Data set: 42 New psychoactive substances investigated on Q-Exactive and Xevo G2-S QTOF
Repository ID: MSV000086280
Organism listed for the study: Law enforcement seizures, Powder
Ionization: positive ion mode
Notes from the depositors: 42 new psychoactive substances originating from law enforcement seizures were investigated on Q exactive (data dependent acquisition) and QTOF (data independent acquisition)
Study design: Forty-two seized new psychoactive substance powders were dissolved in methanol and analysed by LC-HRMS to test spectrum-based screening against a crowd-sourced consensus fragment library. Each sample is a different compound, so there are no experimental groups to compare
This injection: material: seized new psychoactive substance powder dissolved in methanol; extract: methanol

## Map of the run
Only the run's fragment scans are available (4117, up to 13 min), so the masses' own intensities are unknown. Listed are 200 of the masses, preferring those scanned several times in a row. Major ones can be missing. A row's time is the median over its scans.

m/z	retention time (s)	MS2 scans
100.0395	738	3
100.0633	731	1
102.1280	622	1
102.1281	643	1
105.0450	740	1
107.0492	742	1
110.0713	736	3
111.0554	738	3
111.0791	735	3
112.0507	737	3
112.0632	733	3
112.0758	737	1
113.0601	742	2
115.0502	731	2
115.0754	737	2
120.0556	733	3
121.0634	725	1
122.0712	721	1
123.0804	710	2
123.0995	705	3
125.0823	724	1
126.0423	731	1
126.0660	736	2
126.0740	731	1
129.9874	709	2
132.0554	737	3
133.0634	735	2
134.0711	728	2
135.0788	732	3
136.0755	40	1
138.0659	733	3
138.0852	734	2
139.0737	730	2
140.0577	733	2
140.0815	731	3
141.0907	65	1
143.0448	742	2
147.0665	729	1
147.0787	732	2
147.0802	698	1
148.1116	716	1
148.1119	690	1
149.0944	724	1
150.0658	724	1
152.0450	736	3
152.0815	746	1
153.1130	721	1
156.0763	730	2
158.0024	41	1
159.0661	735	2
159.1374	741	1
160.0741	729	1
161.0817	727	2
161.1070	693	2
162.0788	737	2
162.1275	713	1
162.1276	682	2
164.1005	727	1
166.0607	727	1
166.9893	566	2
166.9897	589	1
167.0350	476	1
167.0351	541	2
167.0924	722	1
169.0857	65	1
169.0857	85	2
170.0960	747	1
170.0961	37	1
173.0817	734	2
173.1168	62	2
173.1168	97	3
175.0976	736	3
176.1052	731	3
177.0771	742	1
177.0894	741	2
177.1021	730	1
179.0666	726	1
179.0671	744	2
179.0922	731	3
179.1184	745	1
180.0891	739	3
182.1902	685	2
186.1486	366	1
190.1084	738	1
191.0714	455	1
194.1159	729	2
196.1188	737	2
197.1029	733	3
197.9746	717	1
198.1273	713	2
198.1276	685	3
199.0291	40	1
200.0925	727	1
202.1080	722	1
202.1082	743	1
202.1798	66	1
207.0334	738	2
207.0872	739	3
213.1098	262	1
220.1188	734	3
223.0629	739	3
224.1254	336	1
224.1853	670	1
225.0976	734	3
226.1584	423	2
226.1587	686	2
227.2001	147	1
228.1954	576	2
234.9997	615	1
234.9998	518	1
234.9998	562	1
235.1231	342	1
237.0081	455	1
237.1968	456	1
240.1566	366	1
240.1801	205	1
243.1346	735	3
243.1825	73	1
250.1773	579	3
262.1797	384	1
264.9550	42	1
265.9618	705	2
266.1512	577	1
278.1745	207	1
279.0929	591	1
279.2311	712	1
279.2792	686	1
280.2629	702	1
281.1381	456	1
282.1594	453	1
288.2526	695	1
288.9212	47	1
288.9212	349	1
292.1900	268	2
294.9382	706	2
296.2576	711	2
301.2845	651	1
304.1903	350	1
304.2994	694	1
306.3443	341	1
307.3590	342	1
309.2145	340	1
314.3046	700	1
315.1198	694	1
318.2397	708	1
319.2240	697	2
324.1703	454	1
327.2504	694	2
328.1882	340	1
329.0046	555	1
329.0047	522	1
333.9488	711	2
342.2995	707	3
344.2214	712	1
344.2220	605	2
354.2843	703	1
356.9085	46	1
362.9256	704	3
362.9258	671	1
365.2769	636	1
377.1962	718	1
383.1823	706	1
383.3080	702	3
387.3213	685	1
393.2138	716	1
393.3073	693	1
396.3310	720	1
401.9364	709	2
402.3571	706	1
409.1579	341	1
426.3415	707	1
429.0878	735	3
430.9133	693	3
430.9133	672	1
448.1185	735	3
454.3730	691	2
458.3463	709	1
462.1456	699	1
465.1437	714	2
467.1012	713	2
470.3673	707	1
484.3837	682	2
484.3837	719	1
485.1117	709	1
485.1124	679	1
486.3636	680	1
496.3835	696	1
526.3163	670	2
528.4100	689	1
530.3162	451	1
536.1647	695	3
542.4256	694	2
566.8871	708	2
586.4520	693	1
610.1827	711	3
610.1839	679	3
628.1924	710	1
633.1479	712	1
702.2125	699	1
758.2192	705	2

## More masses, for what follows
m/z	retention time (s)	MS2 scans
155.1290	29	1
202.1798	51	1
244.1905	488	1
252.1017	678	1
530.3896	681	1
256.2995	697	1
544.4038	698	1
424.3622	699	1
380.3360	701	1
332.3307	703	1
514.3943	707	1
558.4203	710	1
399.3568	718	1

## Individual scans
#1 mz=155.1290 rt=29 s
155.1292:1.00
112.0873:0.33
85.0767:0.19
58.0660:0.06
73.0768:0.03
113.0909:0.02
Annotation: Tentatively 1,3,6,8-tetrazatricyclo[4.3.1.13,8]undecane, C1CN2CN3CN1CN(C2)C3 or a related isomer (C7H14N4, [M+H]+). Estimated probability 0.50.
Peak formulas, by exact mass:
- 155.1292 C7H15N4+ precursor
- 112.0873 C5H10N3+ loss of C2H5N
- 85.0767 C4H9N2+ loss of C3H6N2
- 73.0768 C3H9N2+ loss of C4H6N2
- 58.0660 C3H8N+ loss of C4H7N3
Ranked candidates:
- 1,3,6,8-tetrazatricyclo[4.3.1.13,8]undecane, C1CN2CN3CN1CN(C2)C3 as [M+H]+, p=39%
- 2-methyl-1,3,5,7-tetrazatricyclo[3.3.1.13,7]decane, CC1N2CN3CN(C2)CN1C3 as [M+H]+, p=8%
- 1-methyl-3,5,7-triaza-1-azoniatricyclo[3.3.1.13,7]decane, C[N+]12CN3CN(CN(C3)C1)C2 as [M]+, p=5%
- other, p=48%

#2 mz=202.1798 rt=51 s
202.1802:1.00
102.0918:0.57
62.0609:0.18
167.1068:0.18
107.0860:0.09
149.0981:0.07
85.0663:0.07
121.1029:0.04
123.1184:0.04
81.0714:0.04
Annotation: [M+H]+ of C11H23NO2; best candidate, uncertain: 4-Hydroxy-1-(2-hydroxyethyl)-2,2,6,6-tetramethylpiperidine, CC1(C)CC(O)CC(C)(C)N1CCO. Estimated probability 0.53.
Peak formulas, by exact mass:
- 202.1802 C11H24NO2+ precursor
- 107.0860 C8H11+
- 102.0918 C5H12NO+
- 62.0609 C2H8NO+
Ranked candidates for C11H23NO2 [M+H]+:
- 4-Hydroxy-1-(2-hydroxyethyl)-2,2,6,6-tetramethylpiperidine, CC1(C)CC(O)CC(C)(C)N1CCO, p=53%
- 1-(methoxymethyl)-2,2,6,6-tetramethylpiperidin-4-ol, COCN1C(C)(C)CC(O)CC1(C)C, p=4%
- other, p=43%

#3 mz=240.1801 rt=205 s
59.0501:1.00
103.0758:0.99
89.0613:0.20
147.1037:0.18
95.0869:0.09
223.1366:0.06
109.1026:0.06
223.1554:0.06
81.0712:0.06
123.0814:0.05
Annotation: [M+NH4]+ of C10H22O5; best candidate, uncertain: Tetraglyme, COCCOCCOCCOCCOC. Estimated probability 0.65. Likely class: Organooxygen compounds.
Peak formulas, by exact mass:
- 223.1554 C10H23O5+ loss of NH3
- 123.0814 C8H11O+
- 103.0758 C5H11O2+
- 59.0501 C3H7O+
Ranked candidates for C10H22O5 [M+NH4]+:
- Tetraglyme, COCCOCCOCCOCCOC, p=65%
- other, p=35%

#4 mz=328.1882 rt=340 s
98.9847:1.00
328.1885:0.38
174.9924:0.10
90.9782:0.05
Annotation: [M+Na]+ of C18H27NO3; best candidate, uncertain: 1-(3,4-dimethoxyphenyl)-2-pyrrolidin-1-ylhexan-1-one, CCCCC(C(=O)c1ccc(OC)c(OC)c1)N1CCCC1. This ion alone may not settle the call. Estimated probability 0.59.

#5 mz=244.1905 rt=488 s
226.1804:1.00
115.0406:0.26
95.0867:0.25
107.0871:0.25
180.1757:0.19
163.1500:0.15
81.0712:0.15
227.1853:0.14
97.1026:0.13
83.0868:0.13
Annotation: Tentatively N-Undecanoylglycine, CCCCCCCCCCC(=O)NCC(=O)O or a related isomer (C13H25NO3, [M+H]+).

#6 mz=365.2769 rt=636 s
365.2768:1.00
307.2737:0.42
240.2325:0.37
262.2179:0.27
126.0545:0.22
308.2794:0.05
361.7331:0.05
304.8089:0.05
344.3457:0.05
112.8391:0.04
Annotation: Lauramidopropyl betaine, CCCCCCCCCCCC(=O)NCCC[N+](C)(C)CC(=O)[O-] or a close isomer (C19H38N2O3, [M+Na]+). Estimated probability 0.92. Likely class: Carboxylic acids and derivatives.
Peak formulas, by exact mass:
- 365.2768 C19H38N2NaO3+ precursor
- 262.2179 C17H28NO+
- 240.2325 C15H30NO+
- 126.0545 C6H8NO2+

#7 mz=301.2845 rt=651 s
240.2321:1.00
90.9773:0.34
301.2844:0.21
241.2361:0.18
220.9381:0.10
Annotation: Tentatively lauramidopropyl dimethylamine oxide, CCCCCCCCCCCC(=O)NCCC[N+](C)(C)[O-] or a related isomer (C17H36N2O2, [M+H]+). Estimated probability 0.66.
Peak formulas, by exact mass:
- 301.2844 C17H37N2O2+ precursor
- 240.2321 C15H30NO+ loss of C2H7NO

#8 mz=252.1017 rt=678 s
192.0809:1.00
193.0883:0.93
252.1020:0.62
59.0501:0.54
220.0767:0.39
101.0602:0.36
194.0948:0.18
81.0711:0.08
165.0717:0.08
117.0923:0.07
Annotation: [M+H]+ of C16H13NO2; best candidate, uncertain: methyl benzo[b][1]benzazepine-11-carboxylate, COC(=O)N1c2ccccc2C=Cc2ccccc21. Estimated probability 0.59.
Peak formulas, by exact mass:
- 252.1020 C16H14NO2+ precursor
- 220.0767 C15H10NO+ loss of CH4O
- 193.0883 C14H11N+•
- 192.0809 C14H10N+ loss of C2H4O2
- 59.0501 C3H7O+
Ranked candidates for C16H13NO2 [M+H]+:
- methyl benzo[b][1]benzazepine-11-carboxylate, COC(=O)N1c2ccccc2C=Cc2ccccc21, p=59%
- other, p=41%

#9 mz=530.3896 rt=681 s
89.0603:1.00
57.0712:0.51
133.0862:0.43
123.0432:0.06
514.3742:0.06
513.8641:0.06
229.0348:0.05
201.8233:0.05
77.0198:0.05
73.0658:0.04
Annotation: [M+NH4]+ of C25H52O10; best candidate, uncertain: CCCCCCCOCCOCCOCCOCCOCCOCCOCCOCCOCCO. Estimated probability 0.61. Likely class: Organooxygen compounds.
Peak formulas, by exact mass:
- 133.0862 C6H13O3+
- 89.0603 C4H9O2+
- 73.0658 C4H9O+
Ranked candidates for C25H52O10 [M+NH4]+:
- CCCCCCCOCCOCCOCCOCCOCCOCCOCCOCCOCCO, p=61%
- other, p=39%

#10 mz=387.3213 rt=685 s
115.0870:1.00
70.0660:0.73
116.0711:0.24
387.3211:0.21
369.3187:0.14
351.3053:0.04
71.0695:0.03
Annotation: [M+H]+ of C21H42N2O4. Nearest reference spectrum 3-hydroxyhexadecanoyl ornithine, CCCCCCCCCCCCCC(O)CC(=O)NC(CCCN)C(=O)O; the fit is partial, so an isomer is as likely. Branching and double-bond position are not determined by this spectrum.
Peak formulas, by exact mass:
- 387.3211 C21H43N2O4+ precursor
- 116.0711 C5H10NO2+
- 115.0870 C5H11N2O+
- 70.0660 C4H8N+

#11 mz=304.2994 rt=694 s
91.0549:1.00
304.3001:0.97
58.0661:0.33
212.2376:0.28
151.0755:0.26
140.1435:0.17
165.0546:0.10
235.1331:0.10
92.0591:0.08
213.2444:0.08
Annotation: Benzododecinium, CCCCCCCCCCCC[N+](C)(C)Cc1ccccc1 or a close isomer (C21H38N, [M]+). Estimated probability 0.92. Likely class: Benzene and substituted derivatives.
Peak formulas, by exact mass:
- 304.3001 C21H38N+ precursor
- 212.2376 C14H30N+ loss of C7H8
- 140.1435 C9H18N+
- 91.0549 C7H7+
- 58.0661 C3H8N+

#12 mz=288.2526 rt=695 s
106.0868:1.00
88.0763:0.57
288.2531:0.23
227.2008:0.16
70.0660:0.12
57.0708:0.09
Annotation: C16H33NO3, seen as [M+H]+. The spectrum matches Lauryl diethanolamide, CCCCCCCCCCCC(=O)N(CCO)CCO (MSI level 2). Chain isomers are possible. Class: Lipids and lipid-like molecules / Fatty Acyls.
Peak formulas, by exact mass:
- 288.2531 C16H34NO3+ precursor
- 227.2008 C14H27O2+ loss of C2H7NO
- 106.0868 C4H12NO2+
- 88.0763 C4H10NO+
- 70.0660 C4H8N+
- 57.0708 C4H9+

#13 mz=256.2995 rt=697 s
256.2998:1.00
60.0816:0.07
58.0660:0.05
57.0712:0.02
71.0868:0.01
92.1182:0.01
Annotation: Trimethyltetradecylammonium, CCCCCCCCCCCCCC[N+](C)(C)C or a close isomer (C17H38N, [M]+). Estimated probability 0.93. Likely class: Organonitrogen compounds.
Peak formulas, by exact mass:
- 256.2998 C17H38N+ precursor
- 60.0816 C3H10N+
- 58.0660 C3H8N+

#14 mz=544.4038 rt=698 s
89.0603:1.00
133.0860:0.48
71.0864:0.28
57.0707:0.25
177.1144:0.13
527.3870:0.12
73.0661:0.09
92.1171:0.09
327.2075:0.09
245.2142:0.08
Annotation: [M+NH4]+ of C26H54O10; best candidate, uncertain: CCCCCCCCOCCOCCOCCOCCOCCOCCOCCOCCOCCO. Estimated probability 0.56. Likely class: Organooxygen compounds.
Peak formulas, by exact mass:
- 177.1144 C11H15NO+•
- 133.0860 C6H13O3+
- 89.0603 C4H9O2+
- 71.0864 C5H11+
- 57.0707 C4H9+
Ranked candidates for C26H54O10 [M+NH4]+:
- CCCCCCCCOCCOCCOCCOCCOCCOCCOCCOCCOCCO, p=56%
- CCCCC(CC)COCCOCCOCCOCCOCCOCCOCCOCCOCCO, p=7%
- other, p=37%

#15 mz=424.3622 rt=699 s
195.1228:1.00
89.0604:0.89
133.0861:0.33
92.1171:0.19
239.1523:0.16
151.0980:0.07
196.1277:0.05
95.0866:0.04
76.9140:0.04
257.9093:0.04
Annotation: Tentatively Laureth-5, CCCCCCCCCCCCOCCOCCOCCOCCOCCO or a related isomer (C22H46O6, [M+NH4]+). Estimated probability 0.61. Likely class: Organooxygen compounds.
Peak formulas, by exact mass:
- 195.1228 C8H19O5+
- 95.0866 C7H11+
Ranked candidates for C22H46O6 [M+NH4]+:
- Laureth-5, CCCCCCCCCCCCOCCOCCOCCOCCOCCO, p=37%
- CCCCCCCCCCC(C)OCCOCCOCCOCCOCCO, p=16%
- other, p=47%

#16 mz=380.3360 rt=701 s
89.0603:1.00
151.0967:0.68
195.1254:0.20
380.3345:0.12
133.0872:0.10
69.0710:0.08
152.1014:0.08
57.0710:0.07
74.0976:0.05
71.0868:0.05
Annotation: [M+NH4]+ of C20H42O5; probably 3,6,9,12-Tetraoxatetracosan-1-ol, CCCCCCCCCCCCOCCOCCOCCOCCO or a near isomer. Estimated probability 0.76. Likely class: Organooxygen compounds.
Peak formulas, by exact mass:
- 380.3345 C20H46NO5+ precursor
- 151.0967 C6H15O4+
- 69.0710 C5H9+
- 57.0710 C4H9+

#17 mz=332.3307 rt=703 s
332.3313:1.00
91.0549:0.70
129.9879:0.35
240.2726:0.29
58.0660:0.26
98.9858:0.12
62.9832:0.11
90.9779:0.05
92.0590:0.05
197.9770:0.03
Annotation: Benzyl-dimethyl-tetradecylammonium, CCCCCCCCCCCCCC[N+](C)(C)Cc1ccccc1 or a close isomer (C23H42N, [M]+). Estimated probability 0.93. Likely class: Benzene and substituted derivatives. A better scan would help confirm this.
Peak formulas, by exact mass:
- 332.3313 C23H42N+ precursor
- 91.0549 C7H7+
- 58.0660 C3H8N+
Ranked candidates for C23H42N [M]+:
- Benzyl-dimethyl-tetradecylammonium, CCCCCCCCCCCCCC[N+](C)(C)Cc1ccccc1, p=39%
- other, p=61%

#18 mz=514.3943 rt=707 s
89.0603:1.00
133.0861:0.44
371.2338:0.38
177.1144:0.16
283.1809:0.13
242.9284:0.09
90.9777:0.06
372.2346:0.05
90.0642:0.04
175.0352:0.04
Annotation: [M+NH4]+ of C25H52O9; best candidate, uncertain: CCCCCCCCCOCCOCCOCCOCCOCCOCCOCCOCCO. Estimated probability 0.58. Likely class: Organooxygen compounds. A better scan would help confirm this.
Peak formulas, by exact mass:
- 177.1144 C11H15NO+•
- 133.0861 C6H13O3+
- 89.0603 C4H9O2+
Ranked candidates for C25H52O9 [M+NH4]+:
- CCCCCCCCCOCCOCCOCCOCCOCCOCCOCCOCCO, p=58%
- other, p=42%

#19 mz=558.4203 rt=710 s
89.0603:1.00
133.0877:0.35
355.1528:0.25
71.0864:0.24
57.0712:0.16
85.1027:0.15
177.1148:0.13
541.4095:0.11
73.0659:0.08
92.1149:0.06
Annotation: [M+NH4]+ of C27H56O10; best candidate, uncertain: CCCCCCCCCOCCOCCOCCOCCOCCOCCOCCOCCOCCO. Estimated probability 0.50. Likely class: Organooxygen compounds. A better scan would help confirm this.
Peak formulas, by exact mass:
- 177.1148 C11H15NO+•
- 89.0603 C4H9O2+
- 73.0659 C4H9O+
- 71.0864 C5H11+
Ranked candidates for C27H56O10 [M+NH4]+:
- CCCCCCCCCOCCOCCOCCOCCOCCOCCOCCOCCOCCO, p=50%
- other, p=50%

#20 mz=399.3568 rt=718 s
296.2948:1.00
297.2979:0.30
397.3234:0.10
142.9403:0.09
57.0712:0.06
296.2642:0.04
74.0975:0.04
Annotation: Tentatively pendecamaine, CCCCCCCCCCCCCCCC(=O)NCCC[N+](C)(C)CC(=O)[O-] or a related isomer (C23H46N2O3, [M+H]+). Estimated probability 0.68.
Peak formulas, by exact mass:
- 296.2948 C19H38NO+
- 74.0975 C4H12N+

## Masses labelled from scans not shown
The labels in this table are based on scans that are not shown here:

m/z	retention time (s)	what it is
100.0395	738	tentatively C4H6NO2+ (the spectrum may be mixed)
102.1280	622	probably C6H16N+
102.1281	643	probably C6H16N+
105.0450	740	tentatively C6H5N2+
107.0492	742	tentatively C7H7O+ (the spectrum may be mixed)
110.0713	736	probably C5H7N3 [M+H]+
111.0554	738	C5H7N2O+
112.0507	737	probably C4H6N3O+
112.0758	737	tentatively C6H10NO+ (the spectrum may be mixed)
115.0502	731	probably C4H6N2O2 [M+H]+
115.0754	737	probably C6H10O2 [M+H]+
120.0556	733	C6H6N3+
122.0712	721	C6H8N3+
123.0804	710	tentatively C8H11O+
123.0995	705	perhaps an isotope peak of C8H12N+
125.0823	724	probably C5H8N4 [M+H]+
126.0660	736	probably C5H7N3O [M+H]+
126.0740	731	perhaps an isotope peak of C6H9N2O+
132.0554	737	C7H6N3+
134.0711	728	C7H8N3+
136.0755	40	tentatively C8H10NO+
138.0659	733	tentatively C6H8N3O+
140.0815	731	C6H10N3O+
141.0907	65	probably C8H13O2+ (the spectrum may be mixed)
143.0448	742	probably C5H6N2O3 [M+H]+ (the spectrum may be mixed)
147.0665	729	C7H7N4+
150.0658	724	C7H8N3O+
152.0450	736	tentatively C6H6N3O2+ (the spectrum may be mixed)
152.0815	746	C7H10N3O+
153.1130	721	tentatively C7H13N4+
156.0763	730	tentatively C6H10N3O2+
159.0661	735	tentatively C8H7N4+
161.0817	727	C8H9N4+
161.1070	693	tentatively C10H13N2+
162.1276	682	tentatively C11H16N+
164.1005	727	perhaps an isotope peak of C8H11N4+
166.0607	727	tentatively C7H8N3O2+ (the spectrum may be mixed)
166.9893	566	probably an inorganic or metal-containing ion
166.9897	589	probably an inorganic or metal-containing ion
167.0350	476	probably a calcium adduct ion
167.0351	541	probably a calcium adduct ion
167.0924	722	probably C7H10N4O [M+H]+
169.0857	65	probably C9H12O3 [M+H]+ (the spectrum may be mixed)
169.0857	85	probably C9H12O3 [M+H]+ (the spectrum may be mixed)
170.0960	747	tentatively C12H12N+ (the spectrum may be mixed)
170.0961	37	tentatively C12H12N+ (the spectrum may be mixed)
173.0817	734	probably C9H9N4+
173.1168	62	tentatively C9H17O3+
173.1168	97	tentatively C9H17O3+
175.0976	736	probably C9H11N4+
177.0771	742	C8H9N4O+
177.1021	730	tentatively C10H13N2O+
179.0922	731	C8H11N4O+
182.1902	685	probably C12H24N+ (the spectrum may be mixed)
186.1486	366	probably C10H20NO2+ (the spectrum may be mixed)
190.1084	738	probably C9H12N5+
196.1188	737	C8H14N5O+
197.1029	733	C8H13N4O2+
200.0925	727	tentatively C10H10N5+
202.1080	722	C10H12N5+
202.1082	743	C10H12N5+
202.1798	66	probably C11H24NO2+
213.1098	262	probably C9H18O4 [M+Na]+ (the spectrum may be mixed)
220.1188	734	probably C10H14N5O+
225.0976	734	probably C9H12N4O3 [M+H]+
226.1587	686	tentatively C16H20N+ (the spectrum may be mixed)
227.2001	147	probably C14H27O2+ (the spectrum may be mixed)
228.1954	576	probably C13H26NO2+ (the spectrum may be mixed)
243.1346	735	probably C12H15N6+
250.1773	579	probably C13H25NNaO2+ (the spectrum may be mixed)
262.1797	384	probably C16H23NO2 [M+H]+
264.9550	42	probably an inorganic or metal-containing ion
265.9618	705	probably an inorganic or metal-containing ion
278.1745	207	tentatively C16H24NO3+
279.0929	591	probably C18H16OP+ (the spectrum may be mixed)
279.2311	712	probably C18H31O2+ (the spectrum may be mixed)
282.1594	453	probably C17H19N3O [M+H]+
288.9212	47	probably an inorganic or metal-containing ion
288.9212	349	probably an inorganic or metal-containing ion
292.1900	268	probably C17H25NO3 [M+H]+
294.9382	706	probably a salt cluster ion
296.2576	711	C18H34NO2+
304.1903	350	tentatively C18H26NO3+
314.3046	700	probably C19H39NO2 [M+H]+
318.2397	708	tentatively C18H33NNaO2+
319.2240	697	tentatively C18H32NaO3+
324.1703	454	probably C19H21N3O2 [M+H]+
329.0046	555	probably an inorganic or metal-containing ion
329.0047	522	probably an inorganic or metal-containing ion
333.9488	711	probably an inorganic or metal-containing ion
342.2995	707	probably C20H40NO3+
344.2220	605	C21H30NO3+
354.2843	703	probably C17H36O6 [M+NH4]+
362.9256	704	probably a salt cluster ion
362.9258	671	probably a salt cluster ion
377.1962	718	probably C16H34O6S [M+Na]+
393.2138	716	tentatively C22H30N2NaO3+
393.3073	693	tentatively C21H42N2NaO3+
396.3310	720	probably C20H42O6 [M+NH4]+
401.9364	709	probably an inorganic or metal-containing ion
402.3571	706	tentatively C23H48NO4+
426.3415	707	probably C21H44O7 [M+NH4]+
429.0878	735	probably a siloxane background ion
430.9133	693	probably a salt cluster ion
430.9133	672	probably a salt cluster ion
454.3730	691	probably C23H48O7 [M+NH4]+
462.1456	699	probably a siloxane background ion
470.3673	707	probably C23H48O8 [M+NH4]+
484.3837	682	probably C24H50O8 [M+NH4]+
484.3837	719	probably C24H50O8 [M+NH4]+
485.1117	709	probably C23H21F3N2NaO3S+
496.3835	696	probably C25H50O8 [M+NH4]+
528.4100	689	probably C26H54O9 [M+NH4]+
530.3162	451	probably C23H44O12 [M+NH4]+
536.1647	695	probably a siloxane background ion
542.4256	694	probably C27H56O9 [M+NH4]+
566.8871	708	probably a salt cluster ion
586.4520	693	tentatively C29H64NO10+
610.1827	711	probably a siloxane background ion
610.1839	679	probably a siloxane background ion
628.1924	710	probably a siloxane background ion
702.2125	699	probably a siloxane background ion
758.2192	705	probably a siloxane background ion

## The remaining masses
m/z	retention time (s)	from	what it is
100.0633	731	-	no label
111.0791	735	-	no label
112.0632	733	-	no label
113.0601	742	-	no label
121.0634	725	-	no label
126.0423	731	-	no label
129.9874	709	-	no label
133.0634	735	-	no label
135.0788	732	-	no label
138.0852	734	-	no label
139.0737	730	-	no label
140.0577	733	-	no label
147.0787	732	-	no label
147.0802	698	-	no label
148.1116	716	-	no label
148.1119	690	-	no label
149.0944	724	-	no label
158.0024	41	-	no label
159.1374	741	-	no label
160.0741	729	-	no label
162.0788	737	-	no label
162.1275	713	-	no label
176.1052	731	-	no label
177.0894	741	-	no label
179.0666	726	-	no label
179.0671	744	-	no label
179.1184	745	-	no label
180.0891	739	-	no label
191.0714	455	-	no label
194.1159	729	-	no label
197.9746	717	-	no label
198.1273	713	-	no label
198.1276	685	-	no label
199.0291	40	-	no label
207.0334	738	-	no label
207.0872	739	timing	probably [M+H-H2O]+ of the molecule that gives 225.0976 (C9H12N4O3)
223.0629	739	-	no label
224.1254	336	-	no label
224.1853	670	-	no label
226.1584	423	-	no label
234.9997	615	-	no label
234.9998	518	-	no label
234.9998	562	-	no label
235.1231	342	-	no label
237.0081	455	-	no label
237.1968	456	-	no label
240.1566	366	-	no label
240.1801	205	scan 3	tentatively Tetraglyme, C10H22O5 [M+NH4]+, usually a lab contaminant
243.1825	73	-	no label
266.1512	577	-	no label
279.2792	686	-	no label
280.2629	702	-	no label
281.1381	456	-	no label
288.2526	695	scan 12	putatively Lauryl diethanolamide or an isomer, C16H33NO3 [M+H]+, usually a lab contaminant
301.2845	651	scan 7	tentatively lauramidopropyl dimethylamine oxide or an isomer, C17H36N2O2 [M+H]+, usually a lab contaminant
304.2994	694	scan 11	Benzododecinium or an isomer, C21H38N [M]+, usually a lab contaminant
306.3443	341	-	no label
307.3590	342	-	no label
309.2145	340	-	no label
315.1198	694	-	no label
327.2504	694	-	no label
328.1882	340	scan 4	tentatively 1-(3,4-dimethoxyphenyl)-2-pyrrolidin-1-ylhexan-1-one, C18H27NO3 [M+Na]+
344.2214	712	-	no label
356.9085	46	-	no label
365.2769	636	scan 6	Lauramidopropyl betaine or an isomer, C19H38N2O3 [M+Na]+, usually a lab contaminant
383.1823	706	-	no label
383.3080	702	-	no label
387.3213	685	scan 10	tentatively 3-hydroxyhexadecanoyl ornithine or an isomer, C21H42N2O4 [M+H]+
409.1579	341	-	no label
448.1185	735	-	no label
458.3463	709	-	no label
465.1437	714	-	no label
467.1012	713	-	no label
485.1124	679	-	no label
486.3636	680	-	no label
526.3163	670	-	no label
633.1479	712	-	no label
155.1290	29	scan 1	tentatively 1,3,6,8-tetrazatricyclo[4.3.1.13,8]undecane or an isomer, C7H14N4 [M+H]+, usually a lab contaminant
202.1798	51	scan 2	tentatively 4-Hydroxy-1-(2-hydroxyethyl)-2,2,6,6-tetramethylpiperidine, C11H23NO2 [M+H]+, usually a lab contaminant
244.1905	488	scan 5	tentatively N-Undecanoylglycine or an isomer, C13H25NO3 [M+H]+
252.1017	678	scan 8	tentatively methyl benzo[b][1]benzazepine-11-carboxylate, C16H13NO2 [M+H]+
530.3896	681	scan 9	tentatively CCCCCCCOCCOCCOCCOCCOCCOCCOCCOCCOCCO, C25H52O10 [M+NH4]+, usually a lab contaminant
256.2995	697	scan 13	Trimethyltetradecylammonium or an isomer, C17H38N [M]+, usually a lab contaminant
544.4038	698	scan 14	tentatively CCCCCCCCOCCOCCOCCOCCOCCOCCOCCOCCOCCO, C26H54O10 [M+NH4]+, usually a lab contaminant
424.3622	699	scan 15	tentatively Laureth-5 or an isomer, C22H46O6 [M+NH4]+, usually a lab contaminant
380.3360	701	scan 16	likely 3,6,9,12-Tetraoxatetracosan-1-ol or an isomer, C20H42O5 [M+NH4]+, usually a lab contaminant
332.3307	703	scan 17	likely Benzyl-dimethyl-tetradecylammonium or an isomer, C23H42N [M]+, usually a lab contaminant
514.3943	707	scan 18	tentatively CCCCCCCCCOCCOCCOCCOCCOCCOCCOCCOCCO, C25H52O9 [M+NH4]+, usually a lab contaminant
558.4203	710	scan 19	tentatively CCCCCCCCCOCCOCCOCCOCCOCCOCCOCCOCCOCCO, C27H56O10 [M+NH4]+, usually a lab contaminant
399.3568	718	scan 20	tentatively pendecamaine or an isomer, C23H46N2O3 [M+H]+, usually a lab contaminant

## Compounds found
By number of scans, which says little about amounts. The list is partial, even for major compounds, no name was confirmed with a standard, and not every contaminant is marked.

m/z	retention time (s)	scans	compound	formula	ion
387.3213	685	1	tentatively 3-hydroxyhexadecanoyl ornithine or an isomer	C21H42N2O4	[M+H]+
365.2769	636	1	Lauramidopropyl betaine or an isomer, usually a lab contaminant	C19H38N2O3	[M+Na]+
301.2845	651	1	tentatively lauramidopropyl dimethylamine oxide or an isomer, usually a lab contaminant	C17H36N2O2	[M+H]+
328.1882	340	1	tentatively 1-(3,4-dimethoxyphenyl)-2-pyrrolidin-1-ylhexan-1-one	C18H27NO3	[M+Na]+
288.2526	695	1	putatively Lauryl diethanolamide or an isomer, usually a lab contaminant	C16H33NO3	[M+H]+
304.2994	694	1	Benzododecinium or an isomer, usually a lab contaminant	C21H38N	[M]+
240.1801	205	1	tentatively Tetraglyme, usually a lab contaminant	C10H22O5	[M+NH4]+
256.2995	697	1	Trimethyltetradecylammonium or an isomer, usually a lab contaminant	C17H38N	[M]+
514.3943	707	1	tentatively CCCCCCCCCOCCOCCOCCOCCOCCOCCOCCOCCO, usually a lab contaminant	C25H52O9	[M+NH4]+
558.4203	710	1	tentatively CCCCCCCCCOCCOCCOCCOCCOCCOCCOCCOCCOCCO, usually a lab contaminant	C27H56O10	[M+NH4]+
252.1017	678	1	tentatively methyl benzo[b][1]benzazepine-11-carboxylate	C16H13NO2	[M+H]+
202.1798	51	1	tentatively 4-Hydroxy-1-(2-hydroxyethyl)-2,2,6,6-tetramethylpiperidine, usually a lab contaminant	C11H23NO2	[M+H]+
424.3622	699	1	tentatively Laureth-5 or an isomer, usually a lab contaminant	C22H46O6	[M+NH4]+
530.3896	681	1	tentatively CCCCCCCOCCOCCOCCOCCOCCOCCOCCOCCOCCO, usually a lab contaminant	C25H52O10	[M+NH4]+
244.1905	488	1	tentatively N-Undecanoylglycine or an isomer	C13H25NO3	[M+H]+
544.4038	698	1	tentatively CCCCCCCCOCCOCCOCCOCCOCCOCCOCCOCCOCCO, usually a lab contaminant	C26H54O10	[M+NH4]+
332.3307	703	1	likely Benzyl-dimethyl-tetradecylammonium or an isomer, usually a lab contaminant	C23H42N	[M]+
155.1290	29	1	tentatively 1,3,6,8-tetrazatricyclo[4.3.1.13,8]undecane or an isomer, usually a lab contaminant	C7H14N4	[M+H]+
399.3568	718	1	tentatively pendecamaine or an isomer, usually a lab contaminant	C23H46N2O3	[M+H]+
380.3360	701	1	likely 3,6,9,12-Tetraoxatetracosan-1-ol or an isomer, usually a lab contaminant	C20H42O5	[M+NH4]+